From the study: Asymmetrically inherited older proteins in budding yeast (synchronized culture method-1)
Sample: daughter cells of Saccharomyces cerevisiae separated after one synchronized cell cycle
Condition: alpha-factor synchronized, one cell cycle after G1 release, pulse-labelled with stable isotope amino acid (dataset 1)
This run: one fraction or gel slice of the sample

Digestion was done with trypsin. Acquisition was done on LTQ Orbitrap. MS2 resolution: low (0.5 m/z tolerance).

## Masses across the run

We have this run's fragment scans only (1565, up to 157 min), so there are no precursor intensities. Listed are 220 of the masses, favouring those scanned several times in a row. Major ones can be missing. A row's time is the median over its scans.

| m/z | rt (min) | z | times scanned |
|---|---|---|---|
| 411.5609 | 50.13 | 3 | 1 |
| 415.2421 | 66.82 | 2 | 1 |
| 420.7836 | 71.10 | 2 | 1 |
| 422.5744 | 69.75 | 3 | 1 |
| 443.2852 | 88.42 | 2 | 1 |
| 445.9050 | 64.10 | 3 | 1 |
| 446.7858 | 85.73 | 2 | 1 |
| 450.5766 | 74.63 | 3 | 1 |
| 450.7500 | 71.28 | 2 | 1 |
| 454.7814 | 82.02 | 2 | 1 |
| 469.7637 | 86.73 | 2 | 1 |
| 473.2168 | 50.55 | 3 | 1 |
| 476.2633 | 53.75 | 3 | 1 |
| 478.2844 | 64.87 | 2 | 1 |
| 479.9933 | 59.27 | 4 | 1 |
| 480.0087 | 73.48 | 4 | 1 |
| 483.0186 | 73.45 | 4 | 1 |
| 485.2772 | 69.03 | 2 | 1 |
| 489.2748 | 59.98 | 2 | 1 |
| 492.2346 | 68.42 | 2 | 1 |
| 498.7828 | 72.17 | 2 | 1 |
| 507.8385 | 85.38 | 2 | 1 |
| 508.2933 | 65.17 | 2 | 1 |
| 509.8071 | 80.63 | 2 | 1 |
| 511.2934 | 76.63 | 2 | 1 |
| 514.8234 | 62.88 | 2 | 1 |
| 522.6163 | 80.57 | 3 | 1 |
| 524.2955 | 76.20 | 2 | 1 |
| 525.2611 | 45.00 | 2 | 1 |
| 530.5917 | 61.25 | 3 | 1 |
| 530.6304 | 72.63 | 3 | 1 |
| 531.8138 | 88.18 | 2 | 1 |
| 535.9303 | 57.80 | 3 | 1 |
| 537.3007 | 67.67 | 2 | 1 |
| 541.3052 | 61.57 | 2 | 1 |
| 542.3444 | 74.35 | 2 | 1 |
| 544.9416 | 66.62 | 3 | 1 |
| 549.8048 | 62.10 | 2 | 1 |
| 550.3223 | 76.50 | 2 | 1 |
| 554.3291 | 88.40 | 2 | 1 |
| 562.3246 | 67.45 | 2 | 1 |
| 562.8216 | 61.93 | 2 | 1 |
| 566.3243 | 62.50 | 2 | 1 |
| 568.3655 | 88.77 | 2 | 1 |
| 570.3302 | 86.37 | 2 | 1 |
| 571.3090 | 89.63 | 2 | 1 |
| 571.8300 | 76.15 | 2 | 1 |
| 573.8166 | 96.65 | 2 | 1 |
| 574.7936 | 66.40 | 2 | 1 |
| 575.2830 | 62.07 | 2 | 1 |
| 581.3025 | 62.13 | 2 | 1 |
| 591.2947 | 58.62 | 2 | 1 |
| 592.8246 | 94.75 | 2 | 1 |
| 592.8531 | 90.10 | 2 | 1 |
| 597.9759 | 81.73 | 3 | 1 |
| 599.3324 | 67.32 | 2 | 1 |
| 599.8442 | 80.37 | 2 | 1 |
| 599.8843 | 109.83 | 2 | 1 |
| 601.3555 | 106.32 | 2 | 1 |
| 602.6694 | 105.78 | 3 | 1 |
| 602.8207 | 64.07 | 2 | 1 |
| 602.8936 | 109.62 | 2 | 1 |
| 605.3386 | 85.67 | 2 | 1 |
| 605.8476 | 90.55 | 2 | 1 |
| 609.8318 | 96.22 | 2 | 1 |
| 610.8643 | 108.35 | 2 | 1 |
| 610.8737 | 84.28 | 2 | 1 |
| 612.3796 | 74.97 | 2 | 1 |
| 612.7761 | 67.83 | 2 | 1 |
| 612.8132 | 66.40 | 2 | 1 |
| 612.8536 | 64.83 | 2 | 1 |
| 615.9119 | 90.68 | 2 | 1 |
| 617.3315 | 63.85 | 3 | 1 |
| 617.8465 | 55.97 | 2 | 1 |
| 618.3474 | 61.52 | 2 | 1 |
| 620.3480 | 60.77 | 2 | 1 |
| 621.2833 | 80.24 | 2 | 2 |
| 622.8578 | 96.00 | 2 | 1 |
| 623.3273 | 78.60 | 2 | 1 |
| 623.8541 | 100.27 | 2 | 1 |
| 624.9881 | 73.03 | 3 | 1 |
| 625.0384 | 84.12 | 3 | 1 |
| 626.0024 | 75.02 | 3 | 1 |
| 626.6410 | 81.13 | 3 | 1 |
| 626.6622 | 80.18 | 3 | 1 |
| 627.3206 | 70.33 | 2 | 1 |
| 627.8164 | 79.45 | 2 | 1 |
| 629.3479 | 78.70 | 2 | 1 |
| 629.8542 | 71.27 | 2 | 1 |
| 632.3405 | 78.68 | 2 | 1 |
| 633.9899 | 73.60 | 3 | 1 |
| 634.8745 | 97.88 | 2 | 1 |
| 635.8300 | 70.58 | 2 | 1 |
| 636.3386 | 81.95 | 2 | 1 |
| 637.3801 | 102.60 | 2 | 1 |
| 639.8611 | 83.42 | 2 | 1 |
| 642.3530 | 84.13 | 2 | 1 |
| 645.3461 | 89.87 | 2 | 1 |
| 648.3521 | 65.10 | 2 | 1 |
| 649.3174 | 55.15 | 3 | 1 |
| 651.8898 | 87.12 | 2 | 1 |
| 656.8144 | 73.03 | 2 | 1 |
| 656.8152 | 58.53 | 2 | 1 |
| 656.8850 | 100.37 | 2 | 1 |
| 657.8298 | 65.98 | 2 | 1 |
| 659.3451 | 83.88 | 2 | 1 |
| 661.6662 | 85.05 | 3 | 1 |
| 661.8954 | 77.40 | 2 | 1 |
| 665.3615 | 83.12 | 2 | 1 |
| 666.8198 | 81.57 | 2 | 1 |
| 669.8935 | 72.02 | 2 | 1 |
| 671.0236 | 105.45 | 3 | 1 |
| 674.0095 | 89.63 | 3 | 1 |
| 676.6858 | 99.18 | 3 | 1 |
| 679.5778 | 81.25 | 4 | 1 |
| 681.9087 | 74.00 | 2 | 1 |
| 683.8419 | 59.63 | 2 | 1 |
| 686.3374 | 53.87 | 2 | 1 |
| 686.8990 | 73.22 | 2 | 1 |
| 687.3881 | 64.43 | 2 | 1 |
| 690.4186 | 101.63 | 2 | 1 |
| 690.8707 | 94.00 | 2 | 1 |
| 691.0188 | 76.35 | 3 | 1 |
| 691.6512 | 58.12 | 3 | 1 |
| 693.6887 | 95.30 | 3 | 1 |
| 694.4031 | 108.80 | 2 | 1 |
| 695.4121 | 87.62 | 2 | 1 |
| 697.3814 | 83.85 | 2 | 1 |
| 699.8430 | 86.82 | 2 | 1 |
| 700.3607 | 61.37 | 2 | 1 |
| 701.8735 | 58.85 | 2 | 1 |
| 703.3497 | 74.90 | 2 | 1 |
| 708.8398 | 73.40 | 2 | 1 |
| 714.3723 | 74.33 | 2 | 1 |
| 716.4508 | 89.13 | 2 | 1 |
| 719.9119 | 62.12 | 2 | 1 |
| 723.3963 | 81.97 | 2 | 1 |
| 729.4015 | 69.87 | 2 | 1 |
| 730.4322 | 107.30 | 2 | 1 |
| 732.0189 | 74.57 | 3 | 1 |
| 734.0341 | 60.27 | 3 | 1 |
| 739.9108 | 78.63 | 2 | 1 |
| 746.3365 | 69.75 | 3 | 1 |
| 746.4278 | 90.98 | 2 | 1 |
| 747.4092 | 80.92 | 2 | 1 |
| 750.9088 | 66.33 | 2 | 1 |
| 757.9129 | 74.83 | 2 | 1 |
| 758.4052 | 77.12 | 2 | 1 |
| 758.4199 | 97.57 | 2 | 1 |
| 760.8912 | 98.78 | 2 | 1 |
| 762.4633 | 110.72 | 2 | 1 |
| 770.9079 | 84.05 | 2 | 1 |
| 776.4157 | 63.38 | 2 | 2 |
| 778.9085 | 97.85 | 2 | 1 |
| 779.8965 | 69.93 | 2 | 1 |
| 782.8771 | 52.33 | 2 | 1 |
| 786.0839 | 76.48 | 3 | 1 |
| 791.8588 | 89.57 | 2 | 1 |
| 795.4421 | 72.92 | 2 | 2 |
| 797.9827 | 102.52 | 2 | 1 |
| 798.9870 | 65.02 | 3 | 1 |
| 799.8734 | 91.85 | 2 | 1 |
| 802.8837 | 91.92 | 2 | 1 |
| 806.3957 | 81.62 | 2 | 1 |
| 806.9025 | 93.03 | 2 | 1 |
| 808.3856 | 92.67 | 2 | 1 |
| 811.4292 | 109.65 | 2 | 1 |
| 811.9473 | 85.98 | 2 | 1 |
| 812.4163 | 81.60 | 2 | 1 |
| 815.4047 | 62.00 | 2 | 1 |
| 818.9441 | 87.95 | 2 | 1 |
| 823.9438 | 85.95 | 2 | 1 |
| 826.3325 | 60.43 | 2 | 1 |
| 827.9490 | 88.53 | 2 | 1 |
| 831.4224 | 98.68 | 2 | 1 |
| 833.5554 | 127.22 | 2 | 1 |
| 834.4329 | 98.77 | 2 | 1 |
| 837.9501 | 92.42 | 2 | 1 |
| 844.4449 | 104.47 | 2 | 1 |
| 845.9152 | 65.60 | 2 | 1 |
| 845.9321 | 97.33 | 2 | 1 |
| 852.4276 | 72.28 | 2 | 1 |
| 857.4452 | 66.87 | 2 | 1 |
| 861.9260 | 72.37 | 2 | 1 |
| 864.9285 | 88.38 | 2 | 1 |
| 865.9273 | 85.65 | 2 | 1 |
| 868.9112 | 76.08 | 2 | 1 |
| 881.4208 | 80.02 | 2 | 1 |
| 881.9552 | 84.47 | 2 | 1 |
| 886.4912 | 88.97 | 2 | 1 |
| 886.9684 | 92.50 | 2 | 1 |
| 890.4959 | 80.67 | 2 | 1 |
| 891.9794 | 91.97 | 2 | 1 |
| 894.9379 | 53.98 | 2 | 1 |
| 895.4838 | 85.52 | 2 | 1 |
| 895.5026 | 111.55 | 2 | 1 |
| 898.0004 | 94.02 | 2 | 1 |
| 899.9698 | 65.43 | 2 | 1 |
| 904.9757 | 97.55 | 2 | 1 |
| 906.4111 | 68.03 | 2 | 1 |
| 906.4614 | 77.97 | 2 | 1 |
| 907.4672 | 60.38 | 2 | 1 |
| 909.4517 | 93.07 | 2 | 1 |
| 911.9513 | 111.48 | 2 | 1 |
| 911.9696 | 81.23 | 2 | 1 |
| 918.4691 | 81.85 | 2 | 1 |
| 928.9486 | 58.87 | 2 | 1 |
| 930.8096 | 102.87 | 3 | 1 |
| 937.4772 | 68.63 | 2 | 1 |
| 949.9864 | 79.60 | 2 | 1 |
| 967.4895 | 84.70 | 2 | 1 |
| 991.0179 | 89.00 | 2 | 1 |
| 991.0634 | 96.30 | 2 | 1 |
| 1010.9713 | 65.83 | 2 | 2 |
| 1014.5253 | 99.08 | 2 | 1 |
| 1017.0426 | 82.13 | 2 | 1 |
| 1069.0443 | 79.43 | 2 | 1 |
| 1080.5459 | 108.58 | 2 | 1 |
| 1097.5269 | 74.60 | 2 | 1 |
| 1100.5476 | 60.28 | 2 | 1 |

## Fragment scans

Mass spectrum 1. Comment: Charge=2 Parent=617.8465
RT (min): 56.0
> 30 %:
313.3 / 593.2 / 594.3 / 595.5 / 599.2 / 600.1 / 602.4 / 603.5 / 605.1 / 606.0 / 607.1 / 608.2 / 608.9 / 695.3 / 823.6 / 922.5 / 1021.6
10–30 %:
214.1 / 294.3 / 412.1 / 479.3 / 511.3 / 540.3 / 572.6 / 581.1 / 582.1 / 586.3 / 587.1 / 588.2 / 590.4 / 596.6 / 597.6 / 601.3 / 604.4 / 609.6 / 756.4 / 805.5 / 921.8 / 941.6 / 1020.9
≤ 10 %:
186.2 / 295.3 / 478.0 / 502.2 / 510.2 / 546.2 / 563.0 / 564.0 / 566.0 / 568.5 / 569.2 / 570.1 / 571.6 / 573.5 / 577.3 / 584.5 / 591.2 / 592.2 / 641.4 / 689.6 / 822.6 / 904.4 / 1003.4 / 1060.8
Fragment matches:
ion	m/z
y2	294.3
y4	479.3
y5	594.3
y6	695.3
y7	823.6
y8	922.5
y9	1021.6
y9(2+)	511.3
b2	214.1
b3	313.3
b4	412.1
b5	540.3
b6	641.4
b7	756.4
b9	941.6
y5-NH3	577.3
y7-H2O	805.5
y9-H2O	1003.4
a2	186.2
precursor-H2O(2+)	608.9
Likeliest peptide: NVVVQTDGQLR[Label:13C(6)]
Reliability: secure
Protein: Glutamate synthase [NADH] (GLT1, Q12680)

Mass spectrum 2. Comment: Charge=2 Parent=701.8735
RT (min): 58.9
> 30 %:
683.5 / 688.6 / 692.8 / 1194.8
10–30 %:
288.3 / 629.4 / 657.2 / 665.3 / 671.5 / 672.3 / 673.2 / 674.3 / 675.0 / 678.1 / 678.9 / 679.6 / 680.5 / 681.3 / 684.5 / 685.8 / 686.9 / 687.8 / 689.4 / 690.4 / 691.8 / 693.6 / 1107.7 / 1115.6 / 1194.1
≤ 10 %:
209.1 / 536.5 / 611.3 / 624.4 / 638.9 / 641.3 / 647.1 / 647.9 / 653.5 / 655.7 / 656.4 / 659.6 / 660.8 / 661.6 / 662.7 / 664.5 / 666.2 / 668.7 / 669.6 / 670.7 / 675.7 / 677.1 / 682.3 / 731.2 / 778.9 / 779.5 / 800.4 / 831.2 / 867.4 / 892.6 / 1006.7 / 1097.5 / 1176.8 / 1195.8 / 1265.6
Fragment matches:
ion	m/z
y4	536.5
y5	665.3
y6	779.5
y7	892.6
y8	1006.7
y9	1107.7
y10	1194.8
y11	1265.6
b2	209.1
b6	624.4
b8	867.4
y10-H2O	1176.8
precursor-H2O(2+)	692.8
y5 M+1	666.2
y10 M+1	1195.8
Likeliest peptide: HASTNINELEIR[Label:13C(6)]
Reliability: secure
Protein: Carbamoyl phosphate synthase arginine-specific large chain (CPA2, P03965)

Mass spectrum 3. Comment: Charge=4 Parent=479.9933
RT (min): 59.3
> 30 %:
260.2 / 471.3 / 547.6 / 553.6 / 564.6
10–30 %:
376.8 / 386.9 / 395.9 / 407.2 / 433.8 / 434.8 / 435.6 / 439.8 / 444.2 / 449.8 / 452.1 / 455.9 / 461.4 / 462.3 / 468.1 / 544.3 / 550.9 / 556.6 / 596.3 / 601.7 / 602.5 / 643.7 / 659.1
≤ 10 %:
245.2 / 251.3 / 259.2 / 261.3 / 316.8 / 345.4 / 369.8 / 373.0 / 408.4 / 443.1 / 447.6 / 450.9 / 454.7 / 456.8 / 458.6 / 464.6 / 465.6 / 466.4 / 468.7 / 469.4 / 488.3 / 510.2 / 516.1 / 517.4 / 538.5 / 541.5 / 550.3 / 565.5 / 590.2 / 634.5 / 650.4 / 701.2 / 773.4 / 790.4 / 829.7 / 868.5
Fragment matches:
ion	m/z
y2	260.2
y4	488.3
y8(2+)	516.1
y9(2+)	564.6
y9(3+)	376.8
y11(2+)	643.7
y14(3+)	556.6
b2	251.3
b5(2+)	316.8
b7	790.4
b7(2+)	395.9
b8(2+)	444.2
b10(2+)	590.2
b11(2+)	659.1
b11(3+)	439.8
b14(2+)	829.7
b14(3+)	553.6
y4-NH3 or b12-H2O(3+)	471.3
Likeliest peptide: IHEHDGTPYEHIVEIK
Reliability: secure
Protein: Transcription initiation factor TFIID subunit 2 (TAF2, P23255)

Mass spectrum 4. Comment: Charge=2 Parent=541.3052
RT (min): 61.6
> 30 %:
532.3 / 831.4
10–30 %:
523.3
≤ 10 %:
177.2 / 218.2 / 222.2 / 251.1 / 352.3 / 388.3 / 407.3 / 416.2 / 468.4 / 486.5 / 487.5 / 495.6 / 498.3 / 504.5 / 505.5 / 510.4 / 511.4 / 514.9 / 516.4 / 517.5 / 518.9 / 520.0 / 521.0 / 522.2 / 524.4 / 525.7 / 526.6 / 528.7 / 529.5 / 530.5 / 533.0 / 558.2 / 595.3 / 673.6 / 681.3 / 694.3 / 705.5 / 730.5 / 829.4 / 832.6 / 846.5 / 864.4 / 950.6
Fragment matches:
ion	m/z
y6	730.5
y7	831.4
y7(2+)	416.2
b2	251.1
a5	522.2
y7 M+1	832.6
Likeliest peptide: YSTVVFPLR
Reliability: uncertain
Protein: ATP-dependent RNA helicase SUV3, mitochondrial (SUV3, A6ZWL8), if the peptide is right

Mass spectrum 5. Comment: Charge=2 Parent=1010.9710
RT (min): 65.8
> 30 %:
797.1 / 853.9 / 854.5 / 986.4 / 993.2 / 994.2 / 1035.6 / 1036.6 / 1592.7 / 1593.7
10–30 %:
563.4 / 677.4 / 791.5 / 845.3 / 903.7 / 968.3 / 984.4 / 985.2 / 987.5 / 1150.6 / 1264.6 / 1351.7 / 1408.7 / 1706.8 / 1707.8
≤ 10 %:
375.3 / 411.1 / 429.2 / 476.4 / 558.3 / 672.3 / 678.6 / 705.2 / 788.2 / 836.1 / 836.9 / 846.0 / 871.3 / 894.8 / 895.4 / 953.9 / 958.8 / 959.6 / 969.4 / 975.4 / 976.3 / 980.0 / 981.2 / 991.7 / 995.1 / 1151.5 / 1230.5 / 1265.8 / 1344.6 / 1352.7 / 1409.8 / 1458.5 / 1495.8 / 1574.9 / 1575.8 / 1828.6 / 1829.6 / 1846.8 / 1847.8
Fragment matches:
ion	m/z
y3	375.3
y4	476.4
y5	563.4
y6	677.4
y7	791.5
y9	1035.6
y10	1150.6
y11	1264.6
y12	1351.7
y13	1408.7
y14	1495.8
y15	1592.7
y15(2+)	797.1
y16	1706.8
y16(2+)	853.9
y17(2+)	903.7
b4	429.2
b9	871.3
b10	986.4
b12	1230.5
b13	1344.6
b14	1458.5
b18	1846.8
y15-H2O	1574.9
y15-NH3	1575.8
y15-H2O(2+)	788.2
b4-H2O	411.1
b10-H2O	968.3
y6 M+1	678.6
b10 M+1	987.5
y9 M+1	1036.6
y10 M+1	1151.5
y12 M+1	1352.7
y13 M+1	1409.8
y15 M+1	1593.7
y16 M+1	1707.8
b18 M+1	1847.8
Likeliest peptide: NTVNPSGSNDPFNNSTSLR
Reliability: secure
Protein: Exocyst complex component EXO84 (EXO84, P38261)

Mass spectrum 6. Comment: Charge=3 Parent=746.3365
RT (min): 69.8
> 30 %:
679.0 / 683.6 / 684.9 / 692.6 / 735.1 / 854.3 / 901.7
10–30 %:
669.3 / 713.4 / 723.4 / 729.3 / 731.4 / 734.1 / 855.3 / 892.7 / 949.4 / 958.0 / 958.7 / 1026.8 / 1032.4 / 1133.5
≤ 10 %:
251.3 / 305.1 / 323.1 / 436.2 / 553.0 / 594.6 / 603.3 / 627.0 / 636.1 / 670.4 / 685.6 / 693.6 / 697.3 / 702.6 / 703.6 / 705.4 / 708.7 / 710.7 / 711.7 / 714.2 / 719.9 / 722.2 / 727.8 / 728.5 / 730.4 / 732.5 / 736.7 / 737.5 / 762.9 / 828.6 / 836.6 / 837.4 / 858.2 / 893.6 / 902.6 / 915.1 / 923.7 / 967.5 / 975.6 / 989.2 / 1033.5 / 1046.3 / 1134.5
Fragment matches:
ion	m/z
y6	713.4
y8	975.6
y9	1032.4
y10	1133.5
y11(2+)	636.1
y12(2+)	692.6
y15(2+)	858.2
y16(2+)	901.7
y17(2+)	958.0
y18(2+)	1026.8
y18(3+)	684.9
b3	323.1
b4	436.2
b8	854.3
b9	967.5
b10(2+)	553.0
b11(2+)	603.3
b13(2+)	705.4
b14(2+)	762.9
b17(2+)	923.7
b18(2+)	989.2
y12-H2O(2+)	683.6
b3-H2O	305.1
b8-NH3	837.4
y6 M+1	714.2
b8 M+1	855.3
y9 M+1	1033.5
y10 M+1	1134.5
Likeliest peptide: NAHISSEDIHTGFDSSFMNK
Reliability: secure
Protein: Hsp90 co-chaperone Cdc37 (CDC37, P06101)

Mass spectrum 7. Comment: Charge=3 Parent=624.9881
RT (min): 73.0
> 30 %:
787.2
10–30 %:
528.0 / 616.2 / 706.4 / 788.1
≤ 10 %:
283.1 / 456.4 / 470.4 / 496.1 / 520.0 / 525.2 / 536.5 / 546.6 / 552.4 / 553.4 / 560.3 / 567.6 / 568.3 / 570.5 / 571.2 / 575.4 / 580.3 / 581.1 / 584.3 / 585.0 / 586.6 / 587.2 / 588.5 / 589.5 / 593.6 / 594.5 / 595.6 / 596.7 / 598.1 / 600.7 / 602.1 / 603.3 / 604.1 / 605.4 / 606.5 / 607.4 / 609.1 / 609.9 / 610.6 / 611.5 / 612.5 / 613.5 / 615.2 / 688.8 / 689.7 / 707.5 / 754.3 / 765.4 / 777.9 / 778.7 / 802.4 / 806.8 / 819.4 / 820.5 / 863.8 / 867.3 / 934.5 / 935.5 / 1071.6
Fragment matches:
ion	m/z
y6	706.4
y7	819.4
y8	934.5
y9	1071.6
y14(2+)	787.2
b10(2+)	528.0
b3-H2O	283.1
y6 M+1	707.5
y7 M+1	820.5
y8 M+1	935.5
Likeliest peptide: DGKPVSAFHDIPLYADK
Reliability: secure
Protein: Inorganic pyrophosphatase (IPP1, P00817)

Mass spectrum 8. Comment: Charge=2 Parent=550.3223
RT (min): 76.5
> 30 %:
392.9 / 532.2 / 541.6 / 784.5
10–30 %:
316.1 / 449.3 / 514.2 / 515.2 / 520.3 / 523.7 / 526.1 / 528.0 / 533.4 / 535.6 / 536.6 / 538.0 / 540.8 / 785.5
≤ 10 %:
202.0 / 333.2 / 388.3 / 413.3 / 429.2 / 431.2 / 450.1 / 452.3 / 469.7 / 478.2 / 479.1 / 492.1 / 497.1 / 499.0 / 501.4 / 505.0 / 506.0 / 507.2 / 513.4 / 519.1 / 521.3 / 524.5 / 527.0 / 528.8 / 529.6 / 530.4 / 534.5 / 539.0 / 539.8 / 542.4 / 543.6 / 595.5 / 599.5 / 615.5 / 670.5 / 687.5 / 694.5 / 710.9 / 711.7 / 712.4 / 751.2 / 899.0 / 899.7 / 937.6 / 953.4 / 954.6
Fragment matches:
ion	m/z
y3	388.3
y4	501.4
y6	687.5
y7	784.5
y7(2+)	392.9
y8(2+)	449.3
b3	316.1
b4	413.3
b6	599.5
b7	712.4
b9	953.4
y6-NH3	670.5
precursor-H2O(2+)	541.6
y7 M+1	785.5
Likeliest peptide: SDIPSVIQIK
Reliability: secure
Protein: Probable ATP-dependent RNA helicase DHR1 (ECM16, Q04217)

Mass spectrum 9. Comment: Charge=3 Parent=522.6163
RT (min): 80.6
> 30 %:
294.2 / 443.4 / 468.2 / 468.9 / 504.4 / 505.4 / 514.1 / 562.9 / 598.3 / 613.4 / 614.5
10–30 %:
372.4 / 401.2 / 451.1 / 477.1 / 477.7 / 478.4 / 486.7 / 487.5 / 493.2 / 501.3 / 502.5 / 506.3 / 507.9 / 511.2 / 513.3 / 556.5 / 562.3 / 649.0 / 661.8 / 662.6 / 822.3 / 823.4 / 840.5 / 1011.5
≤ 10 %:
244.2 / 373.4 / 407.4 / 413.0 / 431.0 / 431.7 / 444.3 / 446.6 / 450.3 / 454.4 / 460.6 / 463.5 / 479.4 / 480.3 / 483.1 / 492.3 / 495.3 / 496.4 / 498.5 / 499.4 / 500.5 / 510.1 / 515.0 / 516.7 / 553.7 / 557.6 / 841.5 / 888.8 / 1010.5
Fragment matches:
ion	m/z
y2	244.2
y3	372.4
y4	443.4
y5	556.5
y6	613.4
y8(2+)	407.4
b7	840.5
b9	1010.5
b10(2+)	562.3
b12(2+)	661.8
y3 M+1	373.4
y4 M+1	444.3
y5 M+1	557.6
b7 M+1	841.5
Likeliest peptide: HPELFESLGIAQPK
Reliability: secure
Protein: 26S proteasome regulatory subunit 8 homolog (RPT6, Q01939)

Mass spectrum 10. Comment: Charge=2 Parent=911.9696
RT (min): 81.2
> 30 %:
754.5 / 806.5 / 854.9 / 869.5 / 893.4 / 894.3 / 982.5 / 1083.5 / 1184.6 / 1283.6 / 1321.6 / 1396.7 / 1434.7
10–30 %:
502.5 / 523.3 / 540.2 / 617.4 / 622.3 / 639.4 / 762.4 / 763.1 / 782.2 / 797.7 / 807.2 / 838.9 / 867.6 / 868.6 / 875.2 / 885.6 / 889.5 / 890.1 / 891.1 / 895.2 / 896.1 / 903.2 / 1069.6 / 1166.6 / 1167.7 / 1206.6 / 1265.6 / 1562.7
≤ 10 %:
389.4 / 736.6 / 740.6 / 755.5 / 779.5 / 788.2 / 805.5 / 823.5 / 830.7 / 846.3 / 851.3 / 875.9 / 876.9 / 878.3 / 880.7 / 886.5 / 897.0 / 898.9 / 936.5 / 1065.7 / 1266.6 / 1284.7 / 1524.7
Fragment matches:
ion	m/z
y3	389.4
y4	502.5
y5	617.4
y6	754.5
y7	869.5
y8	982.5
y9	1083.5
y10	1184.6
y11	1283.6
y12	1396.7
y13	1524.7
y13(2+)	763.1
y14(2+)	806.5
y15(2+)	854.9
b5	540.2
b6	639.4
b7	740.6
b10	1069.6
b11	1206.6
b12	1321.6
b13	1434.7
b14	1562.7
b15(2+)	838.9
y7-H2O	851.3
y10-H2O	1166.6
y11-H2O	1265.6
b5-NH3	523.3
b6-NH3	622.3
b8-H2O	823.5
b9-H2O	936.5
precursor-H2O(2+)	903.2
y6 M+1	755.5
y10-H2O M+1	1167.7
y11-H2O M+1	1266.6
y11 M+1	1284.7
Likeliest peptide: NPSQIVTTLDHDIQNK
Reliability: secure
Protein: Homoaconitase, mitochondrial (LYS4, P49367)

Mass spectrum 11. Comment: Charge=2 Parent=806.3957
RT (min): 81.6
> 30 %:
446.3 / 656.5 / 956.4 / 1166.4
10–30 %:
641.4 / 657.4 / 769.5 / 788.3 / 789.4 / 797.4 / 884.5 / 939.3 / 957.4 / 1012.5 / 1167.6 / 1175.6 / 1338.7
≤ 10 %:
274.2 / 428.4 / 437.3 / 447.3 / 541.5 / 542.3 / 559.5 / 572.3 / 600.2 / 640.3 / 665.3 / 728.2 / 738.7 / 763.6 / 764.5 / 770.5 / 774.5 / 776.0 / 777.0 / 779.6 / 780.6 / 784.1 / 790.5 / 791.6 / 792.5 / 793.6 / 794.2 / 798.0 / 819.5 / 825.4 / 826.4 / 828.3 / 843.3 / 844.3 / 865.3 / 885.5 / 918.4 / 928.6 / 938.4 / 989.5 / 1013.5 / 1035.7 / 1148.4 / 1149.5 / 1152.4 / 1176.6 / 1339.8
Fragment matches:
ion	m/z
y4	446.3
y6	656.5
y7	769.5
y8	884.5
y9	1012.5
y10	1175.6
y11	1338.7
b2	274.2
b3	437.3
b4	600.2
b5	728.2
b6	843.3
b7	956.4
b9	1166.4
y5-NH3	542.3
b6-H2O	825.4
b7-H2O	938.4
a4	572.3
precursor-H2O(2+)	797.4
y4 M+1	447.3
y6 M+1	657.4
y7 M+1	770.5
b6 M+1	844.3
y8 M+1	885.5
b7 M+1	957.4
y9 M+1	1013.5
b9 M+1	1167.6
y10 M+1	1176.6
y11 M+1	1339.8
Likeliest peptide: C[Carbamidomethyl]IYYQDLPLPSSR
Reliability: secure
Protein: Translation initiation factor eIF2B subunit epsilon (GCD6, P32501)

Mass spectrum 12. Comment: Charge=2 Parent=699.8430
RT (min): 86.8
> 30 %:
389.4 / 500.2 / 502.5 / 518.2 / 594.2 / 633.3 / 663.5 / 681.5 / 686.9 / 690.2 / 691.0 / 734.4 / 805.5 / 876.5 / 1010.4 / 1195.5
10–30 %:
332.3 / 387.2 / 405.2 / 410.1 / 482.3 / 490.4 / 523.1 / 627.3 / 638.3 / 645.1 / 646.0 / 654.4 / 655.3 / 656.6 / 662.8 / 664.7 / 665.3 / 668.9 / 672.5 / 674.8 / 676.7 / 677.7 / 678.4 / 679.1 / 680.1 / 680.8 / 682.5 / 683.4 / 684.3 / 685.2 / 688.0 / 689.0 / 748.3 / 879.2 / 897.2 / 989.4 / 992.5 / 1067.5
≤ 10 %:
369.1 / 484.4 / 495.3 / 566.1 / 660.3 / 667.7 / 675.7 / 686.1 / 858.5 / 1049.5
Fragment matches:
ion	m/z
y3	332.3
y4	389.4
y5	502.5
y6	633.3
y7	734.4
y8	805.5
y9	876.5
y10	989.4
b3	410.1
b4	523.1
b5	594.2
b6	665.3
b8	897.2
b9	1010.4
b10	1067.5
b11	1195.5
y5-H2O	484.4
y9-H2O	858.5
b7-H2O	748.3
b9-H2O	992.5
b10-H2O	1049.5
a5	566.1
y10(2+) or a4	495.3
precursor-H2O(2+)	691.0
Likeliest peptide: YDMLAATMLGQGK
Reliability: secure
Protein: Delta-1-pyrroline-5-carboxylate dehydrogenase, mitochondrial (PUT2, P07275)

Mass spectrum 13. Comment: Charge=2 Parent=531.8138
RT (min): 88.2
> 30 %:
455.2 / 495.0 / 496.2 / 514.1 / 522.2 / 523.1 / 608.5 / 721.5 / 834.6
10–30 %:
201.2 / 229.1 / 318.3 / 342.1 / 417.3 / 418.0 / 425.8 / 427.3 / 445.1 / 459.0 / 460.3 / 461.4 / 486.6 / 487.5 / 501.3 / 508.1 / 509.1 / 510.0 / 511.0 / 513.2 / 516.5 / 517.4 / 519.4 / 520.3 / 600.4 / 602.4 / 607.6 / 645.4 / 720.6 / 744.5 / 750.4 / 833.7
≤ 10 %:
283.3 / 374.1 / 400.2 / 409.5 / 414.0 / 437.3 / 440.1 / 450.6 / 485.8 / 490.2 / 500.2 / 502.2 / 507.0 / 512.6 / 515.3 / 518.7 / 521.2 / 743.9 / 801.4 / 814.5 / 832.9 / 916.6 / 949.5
Fragment matches:
ion	m/z
y3	374.1
y4	461.4
y5	608.5
y6	721.5
y7	834.6
y7(2+)	418.0
y8	949.5
b2	229.1
b3	342.1
b4	455.2
b5	602.4
b8	916.6
b4-H2O	437.3
a2	201.2
precursor-H2O(2+)	523.1
Likeliest peptide: IDILFSNIK
Reliability: secure
Protein: FACT complex subunit SPT16 (SPT16, P32558)

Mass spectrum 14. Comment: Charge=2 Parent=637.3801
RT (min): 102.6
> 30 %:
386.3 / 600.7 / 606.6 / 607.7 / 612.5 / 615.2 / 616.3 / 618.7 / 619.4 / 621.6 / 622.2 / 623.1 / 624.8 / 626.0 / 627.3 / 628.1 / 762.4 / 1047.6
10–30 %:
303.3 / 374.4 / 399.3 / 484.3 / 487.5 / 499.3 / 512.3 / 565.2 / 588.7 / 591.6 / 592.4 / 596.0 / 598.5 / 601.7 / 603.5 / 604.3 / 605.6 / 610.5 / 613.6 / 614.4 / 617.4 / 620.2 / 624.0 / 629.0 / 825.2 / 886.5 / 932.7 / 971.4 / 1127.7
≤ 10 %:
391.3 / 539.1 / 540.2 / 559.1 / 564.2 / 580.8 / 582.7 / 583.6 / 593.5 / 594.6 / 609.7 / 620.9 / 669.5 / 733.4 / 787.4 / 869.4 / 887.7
Fragment matches:
ion	m/z
y3	303.3
y4	374.4
y5	487.5
y6	615.2
y7	762.4
y9	932.7
y10	1047.6
y11(2+)	580.8
b4	399.3
b5	512.3
b7	787.4
b9	971.4
b11	1127.7
a5	484.3
precursor-H2O(2+)	628.1
Likeliest peptide: ILDGIFQIAGVK
Reliability: secure
Protein: Histidine--tRNA ligase, mitochondrial (HTS1, P07263)

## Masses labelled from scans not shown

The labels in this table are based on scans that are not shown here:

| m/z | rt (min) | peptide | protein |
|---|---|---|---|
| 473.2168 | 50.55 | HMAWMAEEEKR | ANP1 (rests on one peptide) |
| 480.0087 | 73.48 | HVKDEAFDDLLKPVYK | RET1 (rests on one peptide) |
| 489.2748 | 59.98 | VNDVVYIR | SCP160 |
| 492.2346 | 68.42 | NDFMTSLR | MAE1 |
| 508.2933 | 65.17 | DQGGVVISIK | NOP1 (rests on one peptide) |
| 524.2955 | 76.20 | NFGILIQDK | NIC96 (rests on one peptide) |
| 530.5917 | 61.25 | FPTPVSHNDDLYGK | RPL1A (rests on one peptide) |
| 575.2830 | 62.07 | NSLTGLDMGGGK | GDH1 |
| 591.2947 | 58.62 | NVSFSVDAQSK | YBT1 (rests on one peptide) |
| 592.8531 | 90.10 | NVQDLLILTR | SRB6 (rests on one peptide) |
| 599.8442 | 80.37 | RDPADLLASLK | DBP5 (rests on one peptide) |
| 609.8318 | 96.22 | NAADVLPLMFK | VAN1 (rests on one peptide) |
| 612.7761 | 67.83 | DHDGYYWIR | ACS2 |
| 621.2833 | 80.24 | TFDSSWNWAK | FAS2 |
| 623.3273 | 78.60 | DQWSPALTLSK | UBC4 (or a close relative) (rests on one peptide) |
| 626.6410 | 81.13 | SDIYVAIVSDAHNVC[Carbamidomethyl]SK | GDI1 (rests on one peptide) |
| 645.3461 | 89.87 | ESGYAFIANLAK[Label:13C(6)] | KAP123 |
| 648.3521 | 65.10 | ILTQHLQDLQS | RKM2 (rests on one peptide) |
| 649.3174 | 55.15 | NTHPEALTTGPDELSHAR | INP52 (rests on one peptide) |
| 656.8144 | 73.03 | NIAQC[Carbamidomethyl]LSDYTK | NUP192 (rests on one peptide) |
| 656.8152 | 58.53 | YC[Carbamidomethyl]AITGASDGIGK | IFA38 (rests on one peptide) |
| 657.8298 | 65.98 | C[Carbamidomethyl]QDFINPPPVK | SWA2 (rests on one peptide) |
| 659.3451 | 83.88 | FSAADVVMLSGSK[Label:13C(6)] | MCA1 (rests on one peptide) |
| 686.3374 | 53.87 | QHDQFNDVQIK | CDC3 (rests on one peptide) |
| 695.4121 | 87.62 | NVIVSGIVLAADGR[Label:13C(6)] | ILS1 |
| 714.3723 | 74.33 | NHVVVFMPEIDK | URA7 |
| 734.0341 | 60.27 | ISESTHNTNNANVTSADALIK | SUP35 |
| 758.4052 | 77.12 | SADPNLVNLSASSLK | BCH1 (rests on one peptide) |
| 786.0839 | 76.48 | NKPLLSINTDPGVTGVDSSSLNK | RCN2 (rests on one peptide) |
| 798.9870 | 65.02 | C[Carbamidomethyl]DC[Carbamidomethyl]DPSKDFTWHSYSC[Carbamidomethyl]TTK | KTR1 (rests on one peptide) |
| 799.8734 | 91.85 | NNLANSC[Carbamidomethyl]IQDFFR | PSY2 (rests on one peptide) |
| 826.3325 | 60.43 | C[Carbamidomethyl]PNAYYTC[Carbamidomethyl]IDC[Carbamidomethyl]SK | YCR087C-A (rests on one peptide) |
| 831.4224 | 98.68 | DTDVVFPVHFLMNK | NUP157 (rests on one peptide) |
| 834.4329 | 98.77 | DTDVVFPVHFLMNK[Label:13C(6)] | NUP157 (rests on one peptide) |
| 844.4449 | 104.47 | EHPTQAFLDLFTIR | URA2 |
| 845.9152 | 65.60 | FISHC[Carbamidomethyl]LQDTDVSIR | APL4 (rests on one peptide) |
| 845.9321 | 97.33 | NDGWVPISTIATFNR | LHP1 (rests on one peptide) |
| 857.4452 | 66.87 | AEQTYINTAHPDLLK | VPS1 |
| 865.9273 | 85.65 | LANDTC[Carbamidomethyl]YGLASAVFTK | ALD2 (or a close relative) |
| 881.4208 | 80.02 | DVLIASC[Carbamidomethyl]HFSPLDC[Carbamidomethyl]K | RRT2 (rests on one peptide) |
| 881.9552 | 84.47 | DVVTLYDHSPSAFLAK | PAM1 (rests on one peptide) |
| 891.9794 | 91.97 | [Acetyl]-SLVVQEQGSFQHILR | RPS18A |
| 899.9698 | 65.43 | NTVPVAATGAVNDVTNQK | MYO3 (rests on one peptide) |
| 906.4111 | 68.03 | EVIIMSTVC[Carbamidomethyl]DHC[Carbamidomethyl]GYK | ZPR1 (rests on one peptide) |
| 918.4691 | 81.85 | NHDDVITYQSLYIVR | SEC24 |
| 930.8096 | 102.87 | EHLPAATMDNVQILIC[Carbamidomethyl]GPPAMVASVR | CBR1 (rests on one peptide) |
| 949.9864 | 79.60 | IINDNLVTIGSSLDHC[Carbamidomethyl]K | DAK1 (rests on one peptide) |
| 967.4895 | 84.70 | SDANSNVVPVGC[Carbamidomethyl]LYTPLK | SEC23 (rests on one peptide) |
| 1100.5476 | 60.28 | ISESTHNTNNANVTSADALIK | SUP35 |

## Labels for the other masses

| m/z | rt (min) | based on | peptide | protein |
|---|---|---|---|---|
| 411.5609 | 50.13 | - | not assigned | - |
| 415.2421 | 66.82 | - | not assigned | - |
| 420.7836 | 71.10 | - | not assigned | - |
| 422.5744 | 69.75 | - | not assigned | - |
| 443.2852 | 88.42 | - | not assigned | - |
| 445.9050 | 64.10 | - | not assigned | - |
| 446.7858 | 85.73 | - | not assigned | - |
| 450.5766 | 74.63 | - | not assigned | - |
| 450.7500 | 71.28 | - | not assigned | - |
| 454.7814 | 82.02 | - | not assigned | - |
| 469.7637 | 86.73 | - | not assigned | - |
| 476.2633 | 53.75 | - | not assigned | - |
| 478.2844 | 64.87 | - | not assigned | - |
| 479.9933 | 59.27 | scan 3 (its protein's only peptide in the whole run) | IHEHDGTPYEHIVEIK | TAF2 (rests on one peptide) |
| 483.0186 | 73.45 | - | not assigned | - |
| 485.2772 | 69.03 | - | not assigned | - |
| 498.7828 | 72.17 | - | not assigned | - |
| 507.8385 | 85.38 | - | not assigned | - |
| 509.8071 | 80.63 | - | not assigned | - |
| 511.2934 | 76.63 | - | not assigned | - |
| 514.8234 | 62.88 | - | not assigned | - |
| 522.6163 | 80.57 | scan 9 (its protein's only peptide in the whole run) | HPELFESLGIAQPK | RPT6 (rests on one peptide) |
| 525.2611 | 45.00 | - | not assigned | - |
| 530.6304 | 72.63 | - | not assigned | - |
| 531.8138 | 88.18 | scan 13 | IDILFSNIK | SPT16 |
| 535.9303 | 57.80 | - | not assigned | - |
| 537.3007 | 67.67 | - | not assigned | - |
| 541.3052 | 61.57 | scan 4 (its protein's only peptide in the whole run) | YSTVVFPLR (uncertain) | SUV3, if the peptide is right (rests on one peptide) |
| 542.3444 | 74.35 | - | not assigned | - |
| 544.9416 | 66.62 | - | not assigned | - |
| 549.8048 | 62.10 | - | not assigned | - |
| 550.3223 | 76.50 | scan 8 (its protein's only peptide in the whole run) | SDIPSVIQIK | ECM16 (rests on one peptide) |
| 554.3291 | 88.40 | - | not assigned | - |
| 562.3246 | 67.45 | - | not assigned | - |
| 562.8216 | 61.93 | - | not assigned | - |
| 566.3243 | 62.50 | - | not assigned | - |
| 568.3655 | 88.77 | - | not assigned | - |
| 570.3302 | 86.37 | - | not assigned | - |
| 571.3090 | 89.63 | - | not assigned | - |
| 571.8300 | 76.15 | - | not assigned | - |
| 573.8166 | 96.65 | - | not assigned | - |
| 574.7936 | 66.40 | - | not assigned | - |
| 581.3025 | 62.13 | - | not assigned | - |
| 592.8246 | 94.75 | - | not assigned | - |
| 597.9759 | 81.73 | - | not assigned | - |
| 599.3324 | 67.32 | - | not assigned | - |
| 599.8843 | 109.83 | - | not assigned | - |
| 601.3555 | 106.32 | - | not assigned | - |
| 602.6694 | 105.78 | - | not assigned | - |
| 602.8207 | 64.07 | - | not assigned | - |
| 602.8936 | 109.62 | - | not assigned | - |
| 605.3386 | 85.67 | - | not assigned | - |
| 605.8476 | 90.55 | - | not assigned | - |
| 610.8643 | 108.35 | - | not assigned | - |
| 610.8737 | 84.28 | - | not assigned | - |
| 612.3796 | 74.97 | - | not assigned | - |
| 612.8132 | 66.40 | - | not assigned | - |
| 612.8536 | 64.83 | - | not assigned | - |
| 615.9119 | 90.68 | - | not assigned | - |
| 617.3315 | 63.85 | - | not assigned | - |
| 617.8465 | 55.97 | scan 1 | NVVVQTDGQLR[Label:13C(6)] | GLT1 |
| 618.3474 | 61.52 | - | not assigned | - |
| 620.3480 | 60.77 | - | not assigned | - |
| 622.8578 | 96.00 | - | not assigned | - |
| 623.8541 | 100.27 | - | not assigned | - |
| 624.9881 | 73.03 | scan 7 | DGKPVSAFHDIPLYADK | IPP1 |
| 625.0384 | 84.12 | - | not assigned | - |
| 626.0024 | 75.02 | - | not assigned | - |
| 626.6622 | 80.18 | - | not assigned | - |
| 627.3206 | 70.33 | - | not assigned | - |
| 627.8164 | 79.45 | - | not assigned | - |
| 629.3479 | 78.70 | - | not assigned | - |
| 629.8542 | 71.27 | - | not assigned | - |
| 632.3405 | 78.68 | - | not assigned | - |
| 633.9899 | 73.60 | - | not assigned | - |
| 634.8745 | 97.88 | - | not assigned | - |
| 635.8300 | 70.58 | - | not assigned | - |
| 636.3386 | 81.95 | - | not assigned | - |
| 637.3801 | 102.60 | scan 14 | ILDGIFQIAGVK | HTS1 |
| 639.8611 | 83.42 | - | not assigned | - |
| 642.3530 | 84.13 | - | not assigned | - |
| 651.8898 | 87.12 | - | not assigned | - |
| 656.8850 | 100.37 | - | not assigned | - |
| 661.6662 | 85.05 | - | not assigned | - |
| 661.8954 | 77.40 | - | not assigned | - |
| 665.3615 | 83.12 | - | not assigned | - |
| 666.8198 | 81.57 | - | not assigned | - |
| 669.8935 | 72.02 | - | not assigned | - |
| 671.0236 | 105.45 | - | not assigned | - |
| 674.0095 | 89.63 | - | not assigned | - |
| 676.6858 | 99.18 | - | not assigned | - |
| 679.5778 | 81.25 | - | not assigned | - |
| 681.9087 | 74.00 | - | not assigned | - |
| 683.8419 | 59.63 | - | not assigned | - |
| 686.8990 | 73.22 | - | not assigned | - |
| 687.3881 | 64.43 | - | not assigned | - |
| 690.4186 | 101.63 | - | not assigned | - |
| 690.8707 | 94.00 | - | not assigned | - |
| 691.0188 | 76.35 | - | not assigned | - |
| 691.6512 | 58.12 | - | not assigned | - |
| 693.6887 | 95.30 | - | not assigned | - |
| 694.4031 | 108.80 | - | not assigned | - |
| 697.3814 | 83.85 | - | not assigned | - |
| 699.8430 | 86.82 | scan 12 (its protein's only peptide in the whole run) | YDMLAATMLGQGK | PUT2 (rests on one peptide) |
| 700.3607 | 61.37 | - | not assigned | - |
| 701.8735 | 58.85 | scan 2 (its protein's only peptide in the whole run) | HASTNINELEIR[Label:13C(6)] | CPA2 (rests on one peptide) |
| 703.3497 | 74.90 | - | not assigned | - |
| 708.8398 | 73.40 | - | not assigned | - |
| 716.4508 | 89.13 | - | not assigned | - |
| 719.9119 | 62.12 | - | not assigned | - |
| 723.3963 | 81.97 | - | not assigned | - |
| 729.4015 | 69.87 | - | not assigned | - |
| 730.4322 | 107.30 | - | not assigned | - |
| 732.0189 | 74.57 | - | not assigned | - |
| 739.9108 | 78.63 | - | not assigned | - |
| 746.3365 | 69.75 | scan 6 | NAHISSEDIHTGFDSSFMNK | CDC37 |
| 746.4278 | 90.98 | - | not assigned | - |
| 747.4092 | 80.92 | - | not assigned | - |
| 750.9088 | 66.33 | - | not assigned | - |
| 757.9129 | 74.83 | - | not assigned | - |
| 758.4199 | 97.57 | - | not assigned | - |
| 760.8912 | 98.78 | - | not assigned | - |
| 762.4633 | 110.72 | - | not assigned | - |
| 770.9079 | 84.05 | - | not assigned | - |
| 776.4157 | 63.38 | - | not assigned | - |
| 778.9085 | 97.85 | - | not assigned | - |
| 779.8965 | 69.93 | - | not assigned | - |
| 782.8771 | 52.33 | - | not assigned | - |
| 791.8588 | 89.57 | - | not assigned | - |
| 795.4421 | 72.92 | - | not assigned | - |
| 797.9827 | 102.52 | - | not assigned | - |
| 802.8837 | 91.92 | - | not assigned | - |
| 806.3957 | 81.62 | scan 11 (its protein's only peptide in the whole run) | C[Carbamidomethyl]IYYQDLPLPSSR | GCD6 (rests on one peptide) |
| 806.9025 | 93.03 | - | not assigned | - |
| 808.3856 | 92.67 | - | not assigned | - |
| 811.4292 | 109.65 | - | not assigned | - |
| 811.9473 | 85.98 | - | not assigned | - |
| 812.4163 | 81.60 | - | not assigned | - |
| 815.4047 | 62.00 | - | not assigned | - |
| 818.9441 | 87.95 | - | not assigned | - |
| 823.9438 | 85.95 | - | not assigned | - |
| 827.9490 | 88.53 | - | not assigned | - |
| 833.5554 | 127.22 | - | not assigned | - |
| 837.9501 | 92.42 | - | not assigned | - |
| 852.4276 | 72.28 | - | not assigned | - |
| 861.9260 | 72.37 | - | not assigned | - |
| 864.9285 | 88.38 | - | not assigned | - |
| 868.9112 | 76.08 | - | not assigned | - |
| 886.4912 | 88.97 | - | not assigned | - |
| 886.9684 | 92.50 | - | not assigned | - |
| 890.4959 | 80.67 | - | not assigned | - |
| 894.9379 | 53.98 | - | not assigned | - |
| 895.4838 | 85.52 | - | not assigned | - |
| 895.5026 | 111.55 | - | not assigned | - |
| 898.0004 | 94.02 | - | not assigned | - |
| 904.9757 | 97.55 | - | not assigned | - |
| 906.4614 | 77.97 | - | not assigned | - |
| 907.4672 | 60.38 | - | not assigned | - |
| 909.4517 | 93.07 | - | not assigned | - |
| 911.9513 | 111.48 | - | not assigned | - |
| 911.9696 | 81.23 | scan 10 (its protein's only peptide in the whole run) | NPSQIVTTLDHDIQNK | LYS4 (rests on one peptide) |
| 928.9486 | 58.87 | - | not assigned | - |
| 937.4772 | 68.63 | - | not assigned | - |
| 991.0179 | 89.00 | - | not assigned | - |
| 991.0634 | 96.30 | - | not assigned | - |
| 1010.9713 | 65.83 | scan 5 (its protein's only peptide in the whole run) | NTVNPSGSNDPFNNSTSLR | EXO84 (rests on one peptide) |
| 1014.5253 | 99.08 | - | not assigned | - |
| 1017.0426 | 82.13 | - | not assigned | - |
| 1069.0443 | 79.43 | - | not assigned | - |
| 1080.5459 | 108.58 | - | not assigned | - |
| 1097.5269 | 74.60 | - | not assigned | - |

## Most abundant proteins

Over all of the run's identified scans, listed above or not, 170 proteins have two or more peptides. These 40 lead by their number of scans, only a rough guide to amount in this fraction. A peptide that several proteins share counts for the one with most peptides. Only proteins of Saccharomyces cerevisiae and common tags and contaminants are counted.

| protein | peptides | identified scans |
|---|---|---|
| Alcohol dehydrogenase 1 (ADH1, P00330) | 3 | 30 |
| Phosphoglycerate kinase (PGK1, P00560) | 4 | 23 |
| Heat shock protein SSA1 (SSA1, P10591) | 6 | 13 |
| Pyruvate decarboxylase isozyme 1 (PDC1, P06169) | 3 | 13 |
| Fatty acid synthase subunit alpha (FAS2, P19097) | 7 | 9 |
| Elongation factor 2 (EFT1, P32324) | 7 | 8 |
| Glucose-6-phosphate 1-dehydrogenase (ZWF1, P11412) | 7 | 7 |
| Transposon Ty1-ER1 Gag-Pol polyprotein (TY1B-ER1, Q03612) (or a close relative) | 6 | 6 |
| Multifunctional protein URA2 (URA2, P07259) | 6 | 6 |
| Low specificity L-threonine aldolase (GLY1, P37303) | 2 | 6 |
| S-adenosylmethionine synthase 2 (SAM2, P19358) | 5 | 5 |
| ATP-dependent 6-phosphofructokinase subunit alpha (PFK1, P16861) | 5 | 5 |
| Adenosylhomocysteinase (SAH1, P39954) | 5 | 5 |
| FACT complex subunit SPT16 (SPT16, P32558) | 5 | 5 |
| Protein SCP160 (SCP160, P06105) | 5 | 5 |
| 3-isopropylmalate dehydratase (LEU1, P07264) | 4 | 5 |
| Tryptophan synthase (TRP5, P00931) | 4 | 5 |
| Enolase 2 (ENO2, P00925) | 4 | 5 |
| Import motor subunit, mitochondrial (SSC1, P0CS90) | 4 | 5 |
| Eukaryotic peptide chain release factor GTP-binding subunit (SUP35, P05453) | 3 | 5 |
| Alpha-1,2-mannosyltransferase MNN2 (MNN2, P38069) | 3 | 5 |
| Glutamate--tRNA ligase, cytoplasmic (GUS1, P46655) | 3 | 5 |
| ATP synthase subunit alpha, mitochondrial (ATP1, P07251) | 4 | 4 |
| ATP-dependent RNA helicase eIF4A (TIF1, P10081) | 4 | 4 |
| ATP-dependent molecular chaperone HSC82 (HSC82, P15108) (or a close relative) | 4 | 4 |
| Bifunctional purine biosynthesis protein ADE16 (ADE16, P54113) | 4 | 4 |
| ATP synthase subunit 5, mitochondrial (ATP5, P09457) | 3 | 4 |
| Large ribosomal subunit protein eL31A (RPL31A, P0C2H8) | 3 | 4 |
| Aspartate aminotransferase, cytoplasmic (AAT2, P23542) | 3 | 4 |
| Coatomer subunit beta' (SEC27, P41811) | 3 | 4 |
| Heat shock protein homolog SSE1 (SSE1, P32589) | 3 | 4 |
| Non-selective voltage-gated ion channel 1 (POR1, P04840) | 3 | 4 |
| Hexokinase-2 (HXK2, P04807) | 3 | 4 |
| Glutamate synthase [NADH] (GLT1, Q12680) | 3 | 4 |
| Ketol-acid reductoisomerase, mitochondrial (ILV5, P06168) | 3 | 4 |
| DNA-directed RNA polymerase I subunit RPA135 (RPA135, P22138) | 3 | 4 |
| Small ribosomal subunit protein uS13A (RPS18A, P0CX55) | 3 | 4 |
| Isoleucine--tRNA ligase, cytoplasmic (ILS1, P09436) | 3 | 4 |
| Magnesium-activated aldehyde dehydrogenase, cytosolic (ALD6, P54115) | 3 | 4 |
| Cell division control protein 48 (CDC48, P25694) | 3 | 4 |